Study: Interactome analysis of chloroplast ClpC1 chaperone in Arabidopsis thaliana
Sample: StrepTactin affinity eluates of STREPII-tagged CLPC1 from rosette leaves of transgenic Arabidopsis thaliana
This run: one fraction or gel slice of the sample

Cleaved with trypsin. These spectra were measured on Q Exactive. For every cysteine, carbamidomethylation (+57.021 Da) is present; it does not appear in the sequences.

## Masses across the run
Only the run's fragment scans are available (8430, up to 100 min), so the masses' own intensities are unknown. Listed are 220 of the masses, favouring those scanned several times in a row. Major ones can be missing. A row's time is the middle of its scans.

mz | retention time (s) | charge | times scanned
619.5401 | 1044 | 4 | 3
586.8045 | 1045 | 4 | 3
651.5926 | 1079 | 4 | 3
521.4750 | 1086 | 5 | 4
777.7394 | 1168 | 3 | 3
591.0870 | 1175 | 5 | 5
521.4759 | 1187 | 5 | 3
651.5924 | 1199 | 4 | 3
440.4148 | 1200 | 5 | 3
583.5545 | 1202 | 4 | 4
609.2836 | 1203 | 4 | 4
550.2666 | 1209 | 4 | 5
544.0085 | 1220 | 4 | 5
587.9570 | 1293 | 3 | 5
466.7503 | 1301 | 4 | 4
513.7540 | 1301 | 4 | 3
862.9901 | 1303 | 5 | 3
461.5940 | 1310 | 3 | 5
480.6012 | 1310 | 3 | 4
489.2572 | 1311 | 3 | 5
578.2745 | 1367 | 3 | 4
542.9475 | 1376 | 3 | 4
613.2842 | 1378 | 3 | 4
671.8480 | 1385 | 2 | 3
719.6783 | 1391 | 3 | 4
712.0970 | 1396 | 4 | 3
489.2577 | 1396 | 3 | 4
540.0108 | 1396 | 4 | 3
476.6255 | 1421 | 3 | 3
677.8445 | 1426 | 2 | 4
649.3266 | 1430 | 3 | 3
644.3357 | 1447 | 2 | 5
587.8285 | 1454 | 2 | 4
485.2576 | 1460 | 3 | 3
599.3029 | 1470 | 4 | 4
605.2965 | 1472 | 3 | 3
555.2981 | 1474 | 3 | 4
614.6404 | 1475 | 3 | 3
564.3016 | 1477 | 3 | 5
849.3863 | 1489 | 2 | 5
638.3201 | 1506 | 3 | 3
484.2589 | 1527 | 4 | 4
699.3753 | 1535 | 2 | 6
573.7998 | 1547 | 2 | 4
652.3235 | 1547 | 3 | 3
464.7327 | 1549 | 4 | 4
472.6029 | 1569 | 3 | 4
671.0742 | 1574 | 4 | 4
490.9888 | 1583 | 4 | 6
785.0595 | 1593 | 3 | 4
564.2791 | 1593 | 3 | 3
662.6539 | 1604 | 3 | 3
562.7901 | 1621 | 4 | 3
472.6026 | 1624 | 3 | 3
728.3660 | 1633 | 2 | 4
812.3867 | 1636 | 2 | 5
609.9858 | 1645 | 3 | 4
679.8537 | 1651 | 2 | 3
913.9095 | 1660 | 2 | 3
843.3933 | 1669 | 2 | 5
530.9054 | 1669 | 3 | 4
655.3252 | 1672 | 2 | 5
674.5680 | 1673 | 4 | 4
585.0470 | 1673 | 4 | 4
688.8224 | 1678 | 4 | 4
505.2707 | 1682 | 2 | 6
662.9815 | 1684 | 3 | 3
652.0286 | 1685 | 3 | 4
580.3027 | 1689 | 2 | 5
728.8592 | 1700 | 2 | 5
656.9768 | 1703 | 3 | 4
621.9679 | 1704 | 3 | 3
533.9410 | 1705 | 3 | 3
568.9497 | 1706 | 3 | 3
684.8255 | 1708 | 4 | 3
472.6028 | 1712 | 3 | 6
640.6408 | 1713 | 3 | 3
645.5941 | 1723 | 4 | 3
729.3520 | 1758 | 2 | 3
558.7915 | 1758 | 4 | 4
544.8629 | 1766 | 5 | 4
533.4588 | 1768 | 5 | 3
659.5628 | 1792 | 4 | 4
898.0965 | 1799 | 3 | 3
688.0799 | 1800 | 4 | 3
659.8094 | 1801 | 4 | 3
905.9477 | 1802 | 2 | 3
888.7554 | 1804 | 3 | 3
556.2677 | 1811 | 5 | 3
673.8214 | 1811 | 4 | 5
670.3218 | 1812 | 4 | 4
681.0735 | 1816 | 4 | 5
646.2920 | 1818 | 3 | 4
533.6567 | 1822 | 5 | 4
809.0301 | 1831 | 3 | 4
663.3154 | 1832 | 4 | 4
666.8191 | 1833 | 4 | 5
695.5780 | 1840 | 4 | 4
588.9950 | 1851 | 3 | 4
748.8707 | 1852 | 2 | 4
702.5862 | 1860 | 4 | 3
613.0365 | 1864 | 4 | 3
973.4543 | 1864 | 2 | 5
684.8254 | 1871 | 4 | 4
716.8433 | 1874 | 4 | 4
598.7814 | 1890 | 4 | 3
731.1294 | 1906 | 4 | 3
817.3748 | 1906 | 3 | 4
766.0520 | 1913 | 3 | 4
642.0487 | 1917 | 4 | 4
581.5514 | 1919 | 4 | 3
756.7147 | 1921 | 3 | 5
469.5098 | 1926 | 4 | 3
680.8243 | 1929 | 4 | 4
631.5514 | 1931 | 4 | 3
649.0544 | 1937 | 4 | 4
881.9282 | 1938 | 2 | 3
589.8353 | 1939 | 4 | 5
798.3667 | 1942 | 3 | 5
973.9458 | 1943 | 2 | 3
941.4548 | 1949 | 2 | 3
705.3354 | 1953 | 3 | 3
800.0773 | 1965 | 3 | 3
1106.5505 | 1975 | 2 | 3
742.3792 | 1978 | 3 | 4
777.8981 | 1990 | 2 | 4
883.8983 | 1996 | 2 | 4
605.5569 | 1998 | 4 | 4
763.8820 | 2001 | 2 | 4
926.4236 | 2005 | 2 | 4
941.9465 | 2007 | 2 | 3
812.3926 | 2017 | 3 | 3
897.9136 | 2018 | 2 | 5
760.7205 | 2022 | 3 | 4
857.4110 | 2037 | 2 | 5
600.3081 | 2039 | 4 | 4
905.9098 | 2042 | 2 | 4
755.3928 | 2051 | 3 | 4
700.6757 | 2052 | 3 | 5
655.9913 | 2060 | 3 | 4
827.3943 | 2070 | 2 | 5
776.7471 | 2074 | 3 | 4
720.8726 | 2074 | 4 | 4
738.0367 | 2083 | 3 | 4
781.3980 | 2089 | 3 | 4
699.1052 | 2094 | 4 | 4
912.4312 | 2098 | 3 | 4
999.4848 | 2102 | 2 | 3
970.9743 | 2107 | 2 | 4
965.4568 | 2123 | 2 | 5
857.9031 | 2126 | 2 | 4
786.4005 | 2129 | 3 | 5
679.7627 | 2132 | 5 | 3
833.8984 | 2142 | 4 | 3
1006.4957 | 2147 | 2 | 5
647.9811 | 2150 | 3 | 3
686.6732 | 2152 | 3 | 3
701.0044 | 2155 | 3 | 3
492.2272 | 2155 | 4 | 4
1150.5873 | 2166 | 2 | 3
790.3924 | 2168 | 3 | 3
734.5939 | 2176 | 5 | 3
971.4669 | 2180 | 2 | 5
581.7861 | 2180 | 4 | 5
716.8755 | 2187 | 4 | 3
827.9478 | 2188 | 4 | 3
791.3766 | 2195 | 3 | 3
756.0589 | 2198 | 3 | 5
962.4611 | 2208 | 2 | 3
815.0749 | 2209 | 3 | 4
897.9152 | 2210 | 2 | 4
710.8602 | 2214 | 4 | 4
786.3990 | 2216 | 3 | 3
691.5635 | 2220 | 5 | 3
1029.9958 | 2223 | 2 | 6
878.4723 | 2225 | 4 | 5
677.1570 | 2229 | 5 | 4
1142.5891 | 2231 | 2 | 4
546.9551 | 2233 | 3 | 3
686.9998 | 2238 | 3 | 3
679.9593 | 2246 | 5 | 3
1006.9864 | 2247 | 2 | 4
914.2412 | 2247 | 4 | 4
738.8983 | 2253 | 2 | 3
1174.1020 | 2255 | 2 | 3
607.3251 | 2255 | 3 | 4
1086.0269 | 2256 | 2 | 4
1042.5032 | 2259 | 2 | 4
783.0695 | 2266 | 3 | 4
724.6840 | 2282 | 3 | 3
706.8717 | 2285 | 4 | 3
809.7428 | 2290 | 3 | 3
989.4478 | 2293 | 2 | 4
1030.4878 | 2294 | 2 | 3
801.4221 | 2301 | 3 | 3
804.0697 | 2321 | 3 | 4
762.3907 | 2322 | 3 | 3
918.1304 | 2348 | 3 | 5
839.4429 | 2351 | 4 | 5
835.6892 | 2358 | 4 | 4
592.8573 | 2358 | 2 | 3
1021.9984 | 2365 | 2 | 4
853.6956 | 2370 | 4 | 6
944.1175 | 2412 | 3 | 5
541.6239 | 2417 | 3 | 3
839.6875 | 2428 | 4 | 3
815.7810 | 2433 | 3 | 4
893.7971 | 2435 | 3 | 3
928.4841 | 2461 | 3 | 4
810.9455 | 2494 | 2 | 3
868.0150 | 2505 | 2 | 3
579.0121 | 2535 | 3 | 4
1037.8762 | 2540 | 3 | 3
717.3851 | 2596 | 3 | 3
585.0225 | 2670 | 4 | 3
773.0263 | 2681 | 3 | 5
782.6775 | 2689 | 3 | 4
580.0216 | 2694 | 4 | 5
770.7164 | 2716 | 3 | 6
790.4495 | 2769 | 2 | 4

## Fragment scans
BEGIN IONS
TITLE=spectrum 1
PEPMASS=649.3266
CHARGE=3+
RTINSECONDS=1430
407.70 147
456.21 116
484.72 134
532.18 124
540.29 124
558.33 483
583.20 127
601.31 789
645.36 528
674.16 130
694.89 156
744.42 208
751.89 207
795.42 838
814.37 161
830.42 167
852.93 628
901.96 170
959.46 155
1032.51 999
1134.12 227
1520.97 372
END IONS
Peak labels: y6 = 558.33 | y7 +S = 645.36 | y8 +V = 744.42 | y15++ = 751.89 | y16++ +S = 795.42 | y17++ +D = 852.93 | y18+++ +P = 601.31
Shortlist:
1. SGPDSDGRVSPFVSPGVASK [probable, 90%]

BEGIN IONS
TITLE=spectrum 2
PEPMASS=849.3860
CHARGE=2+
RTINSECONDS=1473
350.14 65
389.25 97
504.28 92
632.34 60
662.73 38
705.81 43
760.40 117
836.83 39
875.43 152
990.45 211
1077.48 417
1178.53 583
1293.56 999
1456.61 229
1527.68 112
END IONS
Peak labels: y3 +ITR = 389.25 | y4 +D = 504.28 | y5 +Q = 632.34 | y6 +Q = 760.40 | y7 +D = 875.43 | y8 +D = 990.45 | y9 +S = 1077.48 | y10 +T = 1178.53 | y11 +D = 1293.56 | y12 +Y = 1456.61 | y13 +A = 1527.68 | int. AYD = 350.14
Shortlist:
1. GLAYDTSDDQQDITR [confident, 99%]

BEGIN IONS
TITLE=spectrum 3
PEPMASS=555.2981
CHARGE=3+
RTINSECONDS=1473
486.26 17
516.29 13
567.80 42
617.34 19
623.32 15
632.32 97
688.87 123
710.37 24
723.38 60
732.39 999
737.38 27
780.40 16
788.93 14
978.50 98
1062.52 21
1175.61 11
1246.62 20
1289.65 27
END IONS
Peak labels: y4 = 516.29 | y5 +T = 617.34 | y6 +Y = 780.40 | y8 +PT = 978.50 | y9++ +R = 567.80 | y10++ +E = 632.32 | y11++ +I = 688.87 | y12++ +S = 732.39 | y13++ +L = 788.93 | y10-NH3 = 1246.62 | y12-H2O++ = 723.38
Shortlist:
1. SLSIERPTYTNLNR [confident, 99%]

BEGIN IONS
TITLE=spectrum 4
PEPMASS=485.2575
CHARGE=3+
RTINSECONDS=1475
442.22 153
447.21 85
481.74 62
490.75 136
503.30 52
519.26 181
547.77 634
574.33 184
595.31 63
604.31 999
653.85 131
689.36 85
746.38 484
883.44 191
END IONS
Peak labels: y5 = 503.30 | y6 +A = 574.33 | y7 +D = 689.36 | y8 +G = 746.38 | y9 +H = 883.44 | y9++ = 442.22 | y10++ +P = 490.75 | y11++ +G = 519.26 | y12++ +G = 547.77 | y13++ +I = 604.31 | y14++ +V = 653.85 | y10-H2O++ = 481.74 | y13-H2O++ = 595.31
Shortlist:
1. FVIGGPHGDAGLTGR [confident, 99%]

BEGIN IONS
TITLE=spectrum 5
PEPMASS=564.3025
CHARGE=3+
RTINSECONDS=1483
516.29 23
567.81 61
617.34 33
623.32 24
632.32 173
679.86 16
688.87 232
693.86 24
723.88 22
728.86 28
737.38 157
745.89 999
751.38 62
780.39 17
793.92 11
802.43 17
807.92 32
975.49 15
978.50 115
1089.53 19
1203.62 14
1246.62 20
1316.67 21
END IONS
Peak labels: y4 = 516.29 | y5 +T = 617.34 | y6 +Y = 780.39 | y8 +PT = 978.50 | y9++ +R = 567.81 | y10++ +E = 632.32 | y11++ +I = 688.87 | y12++ +N = 745.89 | y13++ +L = 802.43 | y10-NH3 = 1246.62 | y10-H2O++ = 623.32 | y11-H2O++ = 679.86 | y12-NH3++ = 737.38 | y13-NH3++ = 793.92
Shortlist:
1. SLNIERPTYTNLNR [confident, 99%]

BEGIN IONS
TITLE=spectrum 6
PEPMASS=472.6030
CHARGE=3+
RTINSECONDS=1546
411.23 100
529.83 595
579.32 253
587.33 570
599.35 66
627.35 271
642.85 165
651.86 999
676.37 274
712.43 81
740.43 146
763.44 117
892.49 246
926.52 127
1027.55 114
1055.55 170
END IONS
Peak labels: y3 +YTK = 411.23 | y5 +PA = 579.32 | y6 +P = 676.37 | y9++ +LRI = 529.83 | y10++ +D = 587.33 | y11++ +E = 651.86 | b5 = 627.35 | b6 +I = 740.43 | y11-H2O++ = 642.85 | a5 = 599.35
Shortlist:
1. LEDLRIPPAYTK [confident, 99%]

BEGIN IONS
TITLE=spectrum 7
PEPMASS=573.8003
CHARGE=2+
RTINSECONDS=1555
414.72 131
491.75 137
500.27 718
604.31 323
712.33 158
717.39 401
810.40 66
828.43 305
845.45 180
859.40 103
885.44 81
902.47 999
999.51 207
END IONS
Peak labels: y5 = 604.31 | y6 +L = 717.39 | y7 +Q = 845.45 | y8 +G = 902.47 | y9 +P = 999.51 | y9++ = 500.27 | b8 = 859.40 | y7-NH3 = 828.43 | y7-NH3++ = 414.72 | y8-NH3 = 885.44 | y9-NH3++ = 491.75
Shortlist:
1. FPGQLNSDLR [confident, 99%]

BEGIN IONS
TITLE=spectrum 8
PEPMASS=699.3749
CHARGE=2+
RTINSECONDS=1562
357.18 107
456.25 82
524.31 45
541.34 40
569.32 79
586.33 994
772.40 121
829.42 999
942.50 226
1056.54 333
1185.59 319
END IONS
Peak labels: y5 = 586.33 | y7 +AD = 772.40 | y8 +G = 829.42 | y9 +L = 942.50 | y10 +N = 1056.54 | y11 +E = 1185.59 | b4 = 456.25 | int. LEN = 357.18
Shortlist:
1. VLENLGADPSNIR [confident, 99%]

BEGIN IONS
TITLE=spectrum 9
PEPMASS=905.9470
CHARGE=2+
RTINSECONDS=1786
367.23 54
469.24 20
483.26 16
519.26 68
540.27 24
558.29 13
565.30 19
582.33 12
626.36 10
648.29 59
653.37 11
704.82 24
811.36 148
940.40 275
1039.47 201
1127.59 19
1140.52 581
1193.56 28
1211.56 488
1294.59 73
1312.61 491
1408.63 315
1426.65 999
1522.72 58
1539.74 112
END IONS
Peak labels: y4 = 519.26 | y5 +E = 648.29 | y6 +Y = 811.36 | y7 +E = 940.40 | y8 +V = 1039.47 | y9 +T = 1140.52 | y10 +A = 1211.56 | y11 +T = 1312.61 | y12 +N = 1426.65 | y13 +I = 1539.74 | b14 = 1522.72 | y10-H2O = 1193.56 | y11-H2O = 1294.59 | y12-H2O = 1408.63 | y12-H2O++ = 704.82 | b4-H2O = 367.23 | b6-H2O = 582.33 | b7-H2O = 653.37
Shortlist:
1. GITINTATVEYETENR [confident, 99%]

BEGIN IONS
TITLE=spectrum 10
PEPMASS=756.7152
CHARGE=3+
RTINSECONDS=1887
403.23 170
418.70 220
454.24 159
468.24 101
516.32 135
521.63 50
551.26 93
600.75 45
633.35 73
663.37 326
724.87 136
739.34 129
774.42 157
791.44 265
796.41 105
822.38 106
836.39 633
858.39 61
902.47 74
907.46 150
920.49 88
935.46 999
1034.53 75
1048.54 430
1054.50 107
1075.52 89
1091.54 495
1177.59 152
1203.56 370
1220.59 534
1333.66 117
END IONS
Peak labels: y9 = 1048.54 | y10 +E = 1177.59 | y11 +R = 1333.66 | b7 = 935.46 | b8 +R = 1091.54 | b9 +E = 1220.59 | b9-NH3 = 1203.56
Shortlist:
1. LHHLHHCRENQCTSVLVK [possible, 60%]

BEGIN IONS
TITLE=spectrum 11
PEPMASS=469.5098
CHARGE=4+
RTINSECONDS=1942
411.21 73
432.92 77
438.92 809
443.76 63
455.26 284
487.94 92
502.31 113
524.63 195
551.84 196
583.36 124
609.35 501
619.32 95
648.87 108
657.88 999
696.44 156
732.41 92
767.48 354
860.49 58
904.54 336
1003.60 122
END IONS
Peak labels: y4 = 455.26 | y5 +K = 583.36 | y6 +L = 696.44 | y7 +A = 767.48 | y8 +H = 904.54 | y9 +V = 1003.60 | y9++ = 502.31 | y10++ +V = 551.84 | y11++ +D = 609.35 | y12++ +P = 657.88 | y12+++ = 438.92 | y13+++ +F = 487.94 | y12-H2O++ = 648.87 | int. PDVVHA = 619.32
Shortlist:
1. DGIQFPDVVHALKPNPK [confident, 99%]

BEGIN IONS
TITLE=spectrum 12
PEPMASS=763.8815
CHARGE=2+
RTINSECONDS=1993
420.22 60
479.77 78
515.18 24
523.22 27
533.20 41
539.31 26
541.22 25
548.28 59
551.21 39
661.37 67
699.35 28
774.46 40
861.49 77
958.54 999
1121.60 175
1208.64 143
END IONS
Peak labels: y4 = 548.28 | y5 +L = 661.37 | y6 +L = 774.46 | y7 +S = 861.49 | y8 +P = 958.54 | y8++ = 479.77 | y9 +Y = 1121.60 | y10 +S = 1208.64 | b6-H2O = 551.21 | int. PSLLQC = 699.35
Shortlist:
1. SSGSSYPSLLQCLK [confident, 99%]

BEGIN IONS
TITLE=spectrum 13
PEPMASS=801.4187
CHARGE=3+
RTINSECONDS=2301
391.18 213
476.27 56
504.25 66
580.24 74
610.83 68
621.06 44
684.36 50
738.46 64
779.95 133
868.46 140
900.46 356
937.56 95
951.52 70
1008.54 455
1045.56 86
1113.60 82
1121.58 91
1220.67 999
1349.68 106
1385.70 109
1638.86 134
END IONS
Peak labels: y6 = 738.46 | y8 +AQ = 937.56 | y11 +PAD = 1220.67 | y11++ = 610.83 | y12++ +M(+15.99) = 684.36 | y16++ = 900.46 | b3 +FGW = 391.18 | y12-H2O = 1349.68 | y15-CH4SO = 1638.86 | y16-CH4SO++ = 868.46 | int. PAYTM(+15.99) = 580.24
Shortlist:
1. FGWIVPAYTM(+15.99)PADAQHITVLR [probable, 90%]

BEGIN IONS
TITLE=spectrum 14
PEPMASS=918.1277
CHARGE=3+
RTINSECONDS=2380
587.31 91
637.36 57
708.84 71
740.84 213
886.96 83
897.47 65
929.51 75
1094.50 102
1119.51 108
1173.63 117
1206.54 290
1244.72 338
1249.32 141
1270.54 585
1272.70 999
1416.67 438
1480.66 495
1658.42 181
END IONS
Peak labels: y11 = 1270.54 | y13 +PI = 1480.66 | y13++ = 740.84 | b8 = 929.51 | b10 +PF = 1173.63 | b10++ = 587.31 | b11 +V = 1272.70 | y10-CH4SO = 1119.51 | y11-CH4SO = 1206.54 | y13-CH4SO = 1416.67 | y13-CH4SO++ = 708.84
Shortlist:
1. VGYNPDK(+42.05)IPFVPISGFEGDNM(+15.99)IER [unlikely, 35%]

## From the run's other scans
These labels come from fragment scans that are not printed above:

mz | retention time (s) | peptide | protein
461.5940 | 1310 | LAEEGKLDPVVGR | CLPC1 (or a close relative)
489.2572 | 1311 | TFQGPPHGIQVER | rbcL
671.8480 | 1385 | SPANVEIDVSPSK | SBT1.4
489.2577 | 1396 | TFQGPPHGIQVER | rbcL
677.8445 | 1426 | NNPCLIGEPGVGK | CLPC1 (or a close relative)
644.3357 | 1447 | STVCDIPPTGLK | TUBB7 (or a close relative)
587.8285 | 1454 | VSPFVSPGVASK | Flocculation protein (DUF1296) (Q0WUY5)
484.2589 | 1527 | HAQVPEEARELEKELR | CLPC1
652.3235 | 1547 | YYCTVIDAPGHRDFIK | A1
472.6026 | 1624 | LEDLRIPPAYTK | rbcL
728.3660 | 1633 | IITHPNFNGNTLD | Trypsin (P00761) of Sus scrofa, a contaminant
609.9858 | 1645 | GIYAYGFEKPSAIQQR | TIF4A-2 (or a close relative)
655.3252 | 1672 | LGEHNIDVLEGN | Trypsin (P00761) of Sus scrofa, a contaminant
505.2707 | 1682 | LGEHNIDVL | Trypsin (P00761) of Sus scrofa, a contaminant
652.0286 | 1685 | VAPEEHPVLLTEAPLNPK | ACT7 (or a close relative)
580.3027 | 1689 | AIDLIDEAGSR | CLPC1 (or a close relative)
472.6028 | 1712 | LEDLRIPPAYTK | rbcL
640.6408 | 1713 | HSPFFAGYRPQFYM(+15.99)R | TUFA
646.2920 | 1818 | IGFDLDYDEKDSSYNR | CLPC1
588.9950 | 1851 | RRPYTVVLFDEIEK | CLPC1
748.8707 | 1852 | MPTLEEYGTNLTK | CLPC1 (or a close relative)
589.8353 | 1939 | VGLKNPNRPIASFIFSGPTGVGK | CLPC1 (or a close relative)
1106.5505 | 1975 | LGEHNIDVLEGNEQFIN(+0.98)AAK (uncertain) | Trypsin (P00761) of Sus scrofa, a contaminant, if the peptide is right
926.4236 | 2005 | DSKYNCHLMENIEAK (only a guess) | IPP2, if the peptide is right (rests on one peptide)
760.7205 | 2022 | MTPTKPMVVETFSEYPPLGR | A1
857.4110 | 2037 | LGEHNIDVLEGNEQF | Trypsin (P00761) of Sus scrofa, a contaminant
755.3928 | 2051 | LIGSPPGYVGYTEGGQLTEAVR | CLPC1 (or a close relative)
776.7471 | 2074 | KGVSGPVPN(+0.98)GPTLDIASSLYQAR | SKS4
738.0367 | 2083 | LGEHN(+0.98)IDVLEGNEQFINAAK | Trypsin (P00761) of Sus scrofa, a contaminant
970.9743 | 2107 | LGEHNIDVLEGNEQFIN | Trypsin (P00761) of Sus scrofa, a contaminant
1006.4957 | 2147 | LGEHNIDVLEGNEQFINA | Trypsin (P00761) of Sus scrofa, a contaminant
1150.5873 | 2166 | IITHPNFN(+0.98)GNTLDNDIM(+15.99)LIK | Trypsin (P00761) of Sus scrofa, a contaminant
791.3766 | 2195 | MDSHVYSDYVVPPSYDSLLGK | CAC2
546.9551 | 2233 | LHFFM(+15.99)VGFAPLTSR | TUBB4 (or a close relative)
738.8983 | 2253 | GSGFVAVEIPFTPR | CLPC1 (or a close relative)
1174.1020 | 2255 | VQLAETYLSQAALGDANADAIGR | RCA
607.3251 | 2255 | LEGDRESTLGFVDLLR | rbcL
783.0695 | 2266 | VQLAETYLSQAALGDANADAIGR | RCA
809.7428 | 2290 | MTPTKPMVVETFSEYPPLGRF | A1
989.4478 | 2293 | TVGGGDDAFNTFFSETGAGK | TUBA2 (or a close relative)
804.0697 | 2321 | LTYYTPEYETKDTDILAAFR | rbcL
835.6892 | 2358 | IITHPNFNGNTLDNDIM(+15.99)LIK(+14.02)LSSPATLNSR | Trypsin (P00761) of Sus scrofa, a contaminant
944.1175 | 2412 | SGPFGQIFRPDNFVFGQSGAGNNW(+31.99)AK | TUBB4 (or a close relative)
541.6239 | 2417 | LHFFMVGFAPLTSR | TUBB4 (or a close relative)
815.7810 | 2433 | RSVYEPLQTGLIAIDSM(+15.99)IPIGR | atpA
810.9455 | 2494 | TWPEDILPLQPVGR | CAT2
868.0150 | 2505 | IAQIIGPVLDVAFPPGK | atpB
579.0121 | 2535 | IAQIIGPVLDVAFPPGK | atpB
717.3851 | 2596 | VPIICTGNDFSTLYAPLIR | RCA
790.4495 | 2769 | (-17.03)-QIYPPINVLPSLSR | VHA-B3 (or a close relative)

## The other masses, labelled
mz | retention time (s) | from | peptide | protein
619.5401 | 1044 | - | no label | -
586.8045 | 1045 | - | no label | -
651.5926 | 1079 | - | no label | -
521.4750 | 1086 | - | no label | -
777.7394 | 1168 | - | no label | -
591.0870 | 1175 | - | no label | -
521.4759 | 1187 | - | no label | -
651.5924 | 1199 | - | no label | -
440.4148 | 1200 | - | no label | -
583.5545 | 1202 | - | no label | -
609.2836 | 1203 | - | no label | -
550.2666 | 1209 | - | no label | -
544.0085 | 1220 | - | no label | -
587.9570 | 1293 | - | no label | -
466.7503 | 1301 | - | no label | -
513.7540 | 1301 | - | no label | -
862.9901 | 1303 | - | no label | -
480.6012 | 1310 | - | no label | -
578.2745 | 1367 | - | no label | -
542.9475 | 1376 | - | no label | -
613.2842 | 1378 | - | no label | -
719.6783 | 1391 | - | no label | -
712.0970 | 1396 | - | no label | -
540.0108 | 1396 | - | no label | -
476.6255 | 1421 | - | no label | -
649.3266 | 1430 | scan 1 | SGPDSDGRVSPFVSPGVASK | Flocculation protein (DUF1296) (Q0WUY5)
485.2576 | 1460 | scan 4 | FVIGGPHGDAGLTGR | METK4 (or a close relative)
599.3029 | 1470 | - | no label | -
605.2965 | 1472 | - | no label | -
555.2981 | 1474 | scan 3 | SLSIERPTYTNLNR | TUBA2
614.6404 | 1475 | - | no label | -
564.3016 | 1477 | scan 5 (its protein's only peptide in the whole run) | SLNIERPTYTNLNR | TUBA6 (rests on one peptide)
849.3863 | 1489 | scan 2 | GLAYDTSDDQQDITR | RCA
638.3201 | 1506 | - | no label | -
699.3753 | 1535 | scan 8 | VLENLGADPSNIR | CLPC1 (or a close relative)
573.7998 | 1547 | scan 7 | FPGQLNSDLR | TUBB4 (or a close relative)
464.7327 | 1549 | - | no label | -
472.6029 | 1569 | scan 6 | LEDLRIPPAYTK | rbcL
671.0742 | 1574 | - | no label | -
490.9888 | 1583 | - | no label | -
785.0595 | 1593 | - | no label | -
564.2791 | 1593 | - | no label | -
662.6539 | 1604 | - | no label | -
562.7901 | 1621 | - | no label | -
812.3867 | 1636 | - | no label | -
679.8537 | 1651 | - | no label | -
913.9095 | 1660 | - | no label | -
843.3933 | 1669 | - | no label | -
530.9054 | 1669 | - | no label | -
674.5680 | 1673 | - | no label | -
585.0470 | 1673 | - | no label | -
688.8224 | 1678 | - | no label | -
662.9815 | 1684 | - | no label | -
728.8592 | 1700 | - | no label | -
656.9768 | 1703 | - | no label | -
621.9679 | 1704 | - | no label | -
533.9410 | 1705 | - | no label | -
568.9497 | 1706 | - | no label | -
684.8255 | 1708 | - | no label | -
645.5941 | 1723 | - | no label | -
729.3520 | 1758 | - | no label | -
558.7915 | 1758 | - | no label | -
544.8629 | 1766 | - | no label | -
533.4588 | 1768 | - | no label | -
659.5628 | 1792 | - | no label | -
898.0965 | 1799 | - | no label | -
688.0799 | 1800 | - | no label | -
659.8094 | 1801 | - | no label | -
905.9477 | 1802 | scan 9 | GITINTATVEYETENR | TUFA
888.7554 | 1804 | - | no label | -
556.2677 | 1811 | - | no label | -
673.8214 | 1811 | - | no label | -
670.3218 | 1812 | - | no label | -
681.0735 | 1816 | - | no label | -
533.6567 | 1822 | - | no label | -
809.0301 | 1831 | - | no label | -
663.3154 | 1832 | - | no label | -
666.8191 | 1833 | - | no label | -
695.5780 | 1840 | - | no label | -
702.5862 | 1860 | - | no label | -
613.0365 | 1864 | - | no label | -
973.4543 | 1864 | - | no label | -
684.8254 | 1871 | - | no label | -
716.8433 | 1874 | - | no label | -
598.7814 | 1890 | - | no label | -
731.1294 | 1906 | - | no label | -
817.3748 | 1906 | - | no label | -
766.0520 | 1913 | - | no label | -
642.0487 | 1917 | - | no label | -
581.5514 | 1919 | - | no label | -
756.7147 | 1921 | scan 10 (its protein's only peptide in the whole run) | LHHLHHCRENQCTSVLVK (uncertain) | hypothetical protein (A0A7G2EU65), if the peptide is right (rests on one peptide)
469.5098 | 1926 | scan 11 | DGIQFPDVVHALKPNPK | CAT3
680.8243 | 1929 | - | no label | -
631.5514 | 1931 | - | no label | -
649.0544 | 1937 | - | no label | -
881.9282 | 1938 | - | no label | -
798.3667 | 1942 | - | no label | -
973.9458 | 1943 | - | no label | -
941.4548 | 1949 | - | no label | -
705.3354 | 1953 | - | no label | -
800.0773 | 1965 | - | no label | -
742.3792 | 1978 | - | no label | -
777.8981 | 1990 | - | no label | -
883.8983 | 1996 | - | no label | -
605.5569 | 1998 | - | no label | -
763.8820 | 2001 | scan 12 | SSGSSYPSLLQCLK | Trypsin (P00761) of Sus scrofa, a contaminant
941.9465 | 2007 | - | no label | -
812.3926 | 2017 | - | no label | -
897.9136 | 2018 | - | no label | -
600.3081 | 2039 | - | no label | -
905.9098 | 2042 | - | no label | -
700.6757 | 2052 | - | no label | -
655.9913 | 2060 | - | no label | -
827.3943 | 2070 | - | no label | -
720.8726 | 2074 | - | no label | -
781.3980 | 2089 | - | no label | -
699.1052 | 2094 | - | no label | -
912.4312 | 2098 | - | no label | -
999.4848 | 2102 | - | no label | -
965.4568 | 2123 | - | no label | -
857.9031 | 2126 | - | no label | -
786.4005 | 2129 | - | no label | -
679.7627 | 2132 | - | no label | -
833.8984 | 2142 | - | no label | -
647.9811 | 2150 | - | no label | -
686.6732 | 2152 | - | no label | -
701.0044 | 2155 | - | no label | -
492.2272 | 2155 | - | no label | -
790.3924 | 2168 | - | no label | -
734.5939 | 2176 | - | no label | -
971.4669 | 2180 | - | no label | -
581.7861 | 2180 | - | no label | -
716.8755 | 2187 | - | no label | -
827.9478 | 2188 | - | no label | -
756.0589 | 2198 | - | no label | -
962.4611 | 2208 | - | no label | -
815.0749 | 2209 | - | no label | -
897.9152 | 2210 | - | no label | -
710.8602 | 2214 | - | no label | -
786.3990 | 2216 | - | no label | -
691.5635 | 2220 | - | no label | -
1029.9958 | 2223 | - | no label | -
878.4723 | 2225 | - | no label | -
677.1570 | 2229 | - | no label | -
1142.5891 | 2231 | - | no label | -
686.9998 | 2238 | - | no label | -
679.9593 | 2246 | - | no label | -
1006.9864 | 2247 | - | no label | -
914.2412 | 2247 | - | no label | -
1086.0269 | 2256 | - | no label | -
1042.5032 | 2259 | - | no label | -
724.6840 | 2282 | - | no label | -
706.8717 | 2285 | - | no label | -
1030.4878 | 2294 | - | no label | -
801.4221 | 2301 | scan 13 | FGWIVPAYTM(+15.99)PADAQHITVLR | GAD2
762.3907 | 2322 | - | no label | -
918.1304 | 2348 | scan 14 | VGYNPDK(+42.05)IPFVPISGFEGDNM(+15.99)IER (only a guess) | A1, if the peptide is right
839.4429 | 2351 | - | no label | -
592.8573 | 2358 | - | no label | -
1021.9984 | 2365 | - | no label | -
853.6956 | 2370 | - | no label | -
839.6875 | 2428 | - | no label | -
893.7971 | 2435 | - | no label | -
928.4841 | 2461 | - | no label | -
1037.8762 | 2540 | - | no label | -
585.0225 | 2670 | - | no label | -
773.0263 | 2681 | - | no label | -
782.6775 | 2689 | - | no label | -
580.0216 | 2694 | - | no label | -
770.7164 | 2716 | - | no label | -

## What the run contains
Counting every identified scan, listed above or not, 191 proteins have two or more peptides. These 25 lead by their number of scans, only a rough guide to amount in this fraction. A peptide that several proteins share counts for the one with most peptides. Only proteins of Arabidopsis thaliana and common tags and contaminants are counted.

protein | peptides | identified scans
Chaperone protein ClpC1, chloroplastic (CLPC1, Q9FI56) | 57 | 361
Trypsin (P00761, Sus scrofa), a common contaminant | 24 | 146
Ribulose bisphosphate carboxylase large chain (rbcL, O03042) | 26 | 87
Ribulose bisphosphate carboxylase/oxygenase activase, chloroplastic (RCA, P10896) | 17 | 61
Elongation factor Tu, chloroplastic (TUFA, P17745) | 15 | 60
Elongation factor 1-alpha 1 (A1, P0DH99) | 18 | 53
Tubulin beta-4 chain (TUBB4, P24636) | 23 | 48
Tubulin alpha-2 chain (TUBA2, B9DGT7) | 15 | 38
ATP synthase subunit alpha, chloroplastic (atpA, P56757) | 14 | 34
Catalase-3 (CAT3, Q42547) | 13 | 32
Eukaryotic initiation factor 4A-2 (TIF4A-2, P41377) | 12 | 31
Biotin carboxylase, chloroplastic (CAC2, O04983) | 17 | 28
Glutamate--glyoxylate aminotransferase 1 (GGAT1, Q9LR30) | 14 | 28
Beta-amylase 3, chloroplastic (BAM3, O23553) | 15 | 27
ATP synthase subunit beta, chloroplastic (atpB, P19366) | 13 | 25
At4g22010 (SKS4, O65449) | 11 | 22
Actin-7 (ACT7, P53492) | 10 | 22
Polyadenylate-binding protein RBP47A (RBP47A, F4I3B3) | 9 | 20
V-type proton ATPase subunit B3 (VHA-B3, Q8W4E2) (or a close relative) | 11 | 18
26S proteasome regulatory subunit 6B homolog (RPT3, Q9SEI4) | 9 | 16
26S proteasome regulatory subunit 7 homolog A (RPT1A, Q9SSB5) | 13 | 15
Chaperone protein dnaJ A6, chloroplastic (DJA6, Q9SJZ7) | 11 | 14
S-adenosylmethionine synthase 4 (METK4, Q9LUT2) | 10 | 14
Tubulin beta-7 chain (TUBB7, P29515) | 8 | 13
Glutamine synthetase, chloroplastic/mitochondrial (GLN2, Q43127) | 7 | 13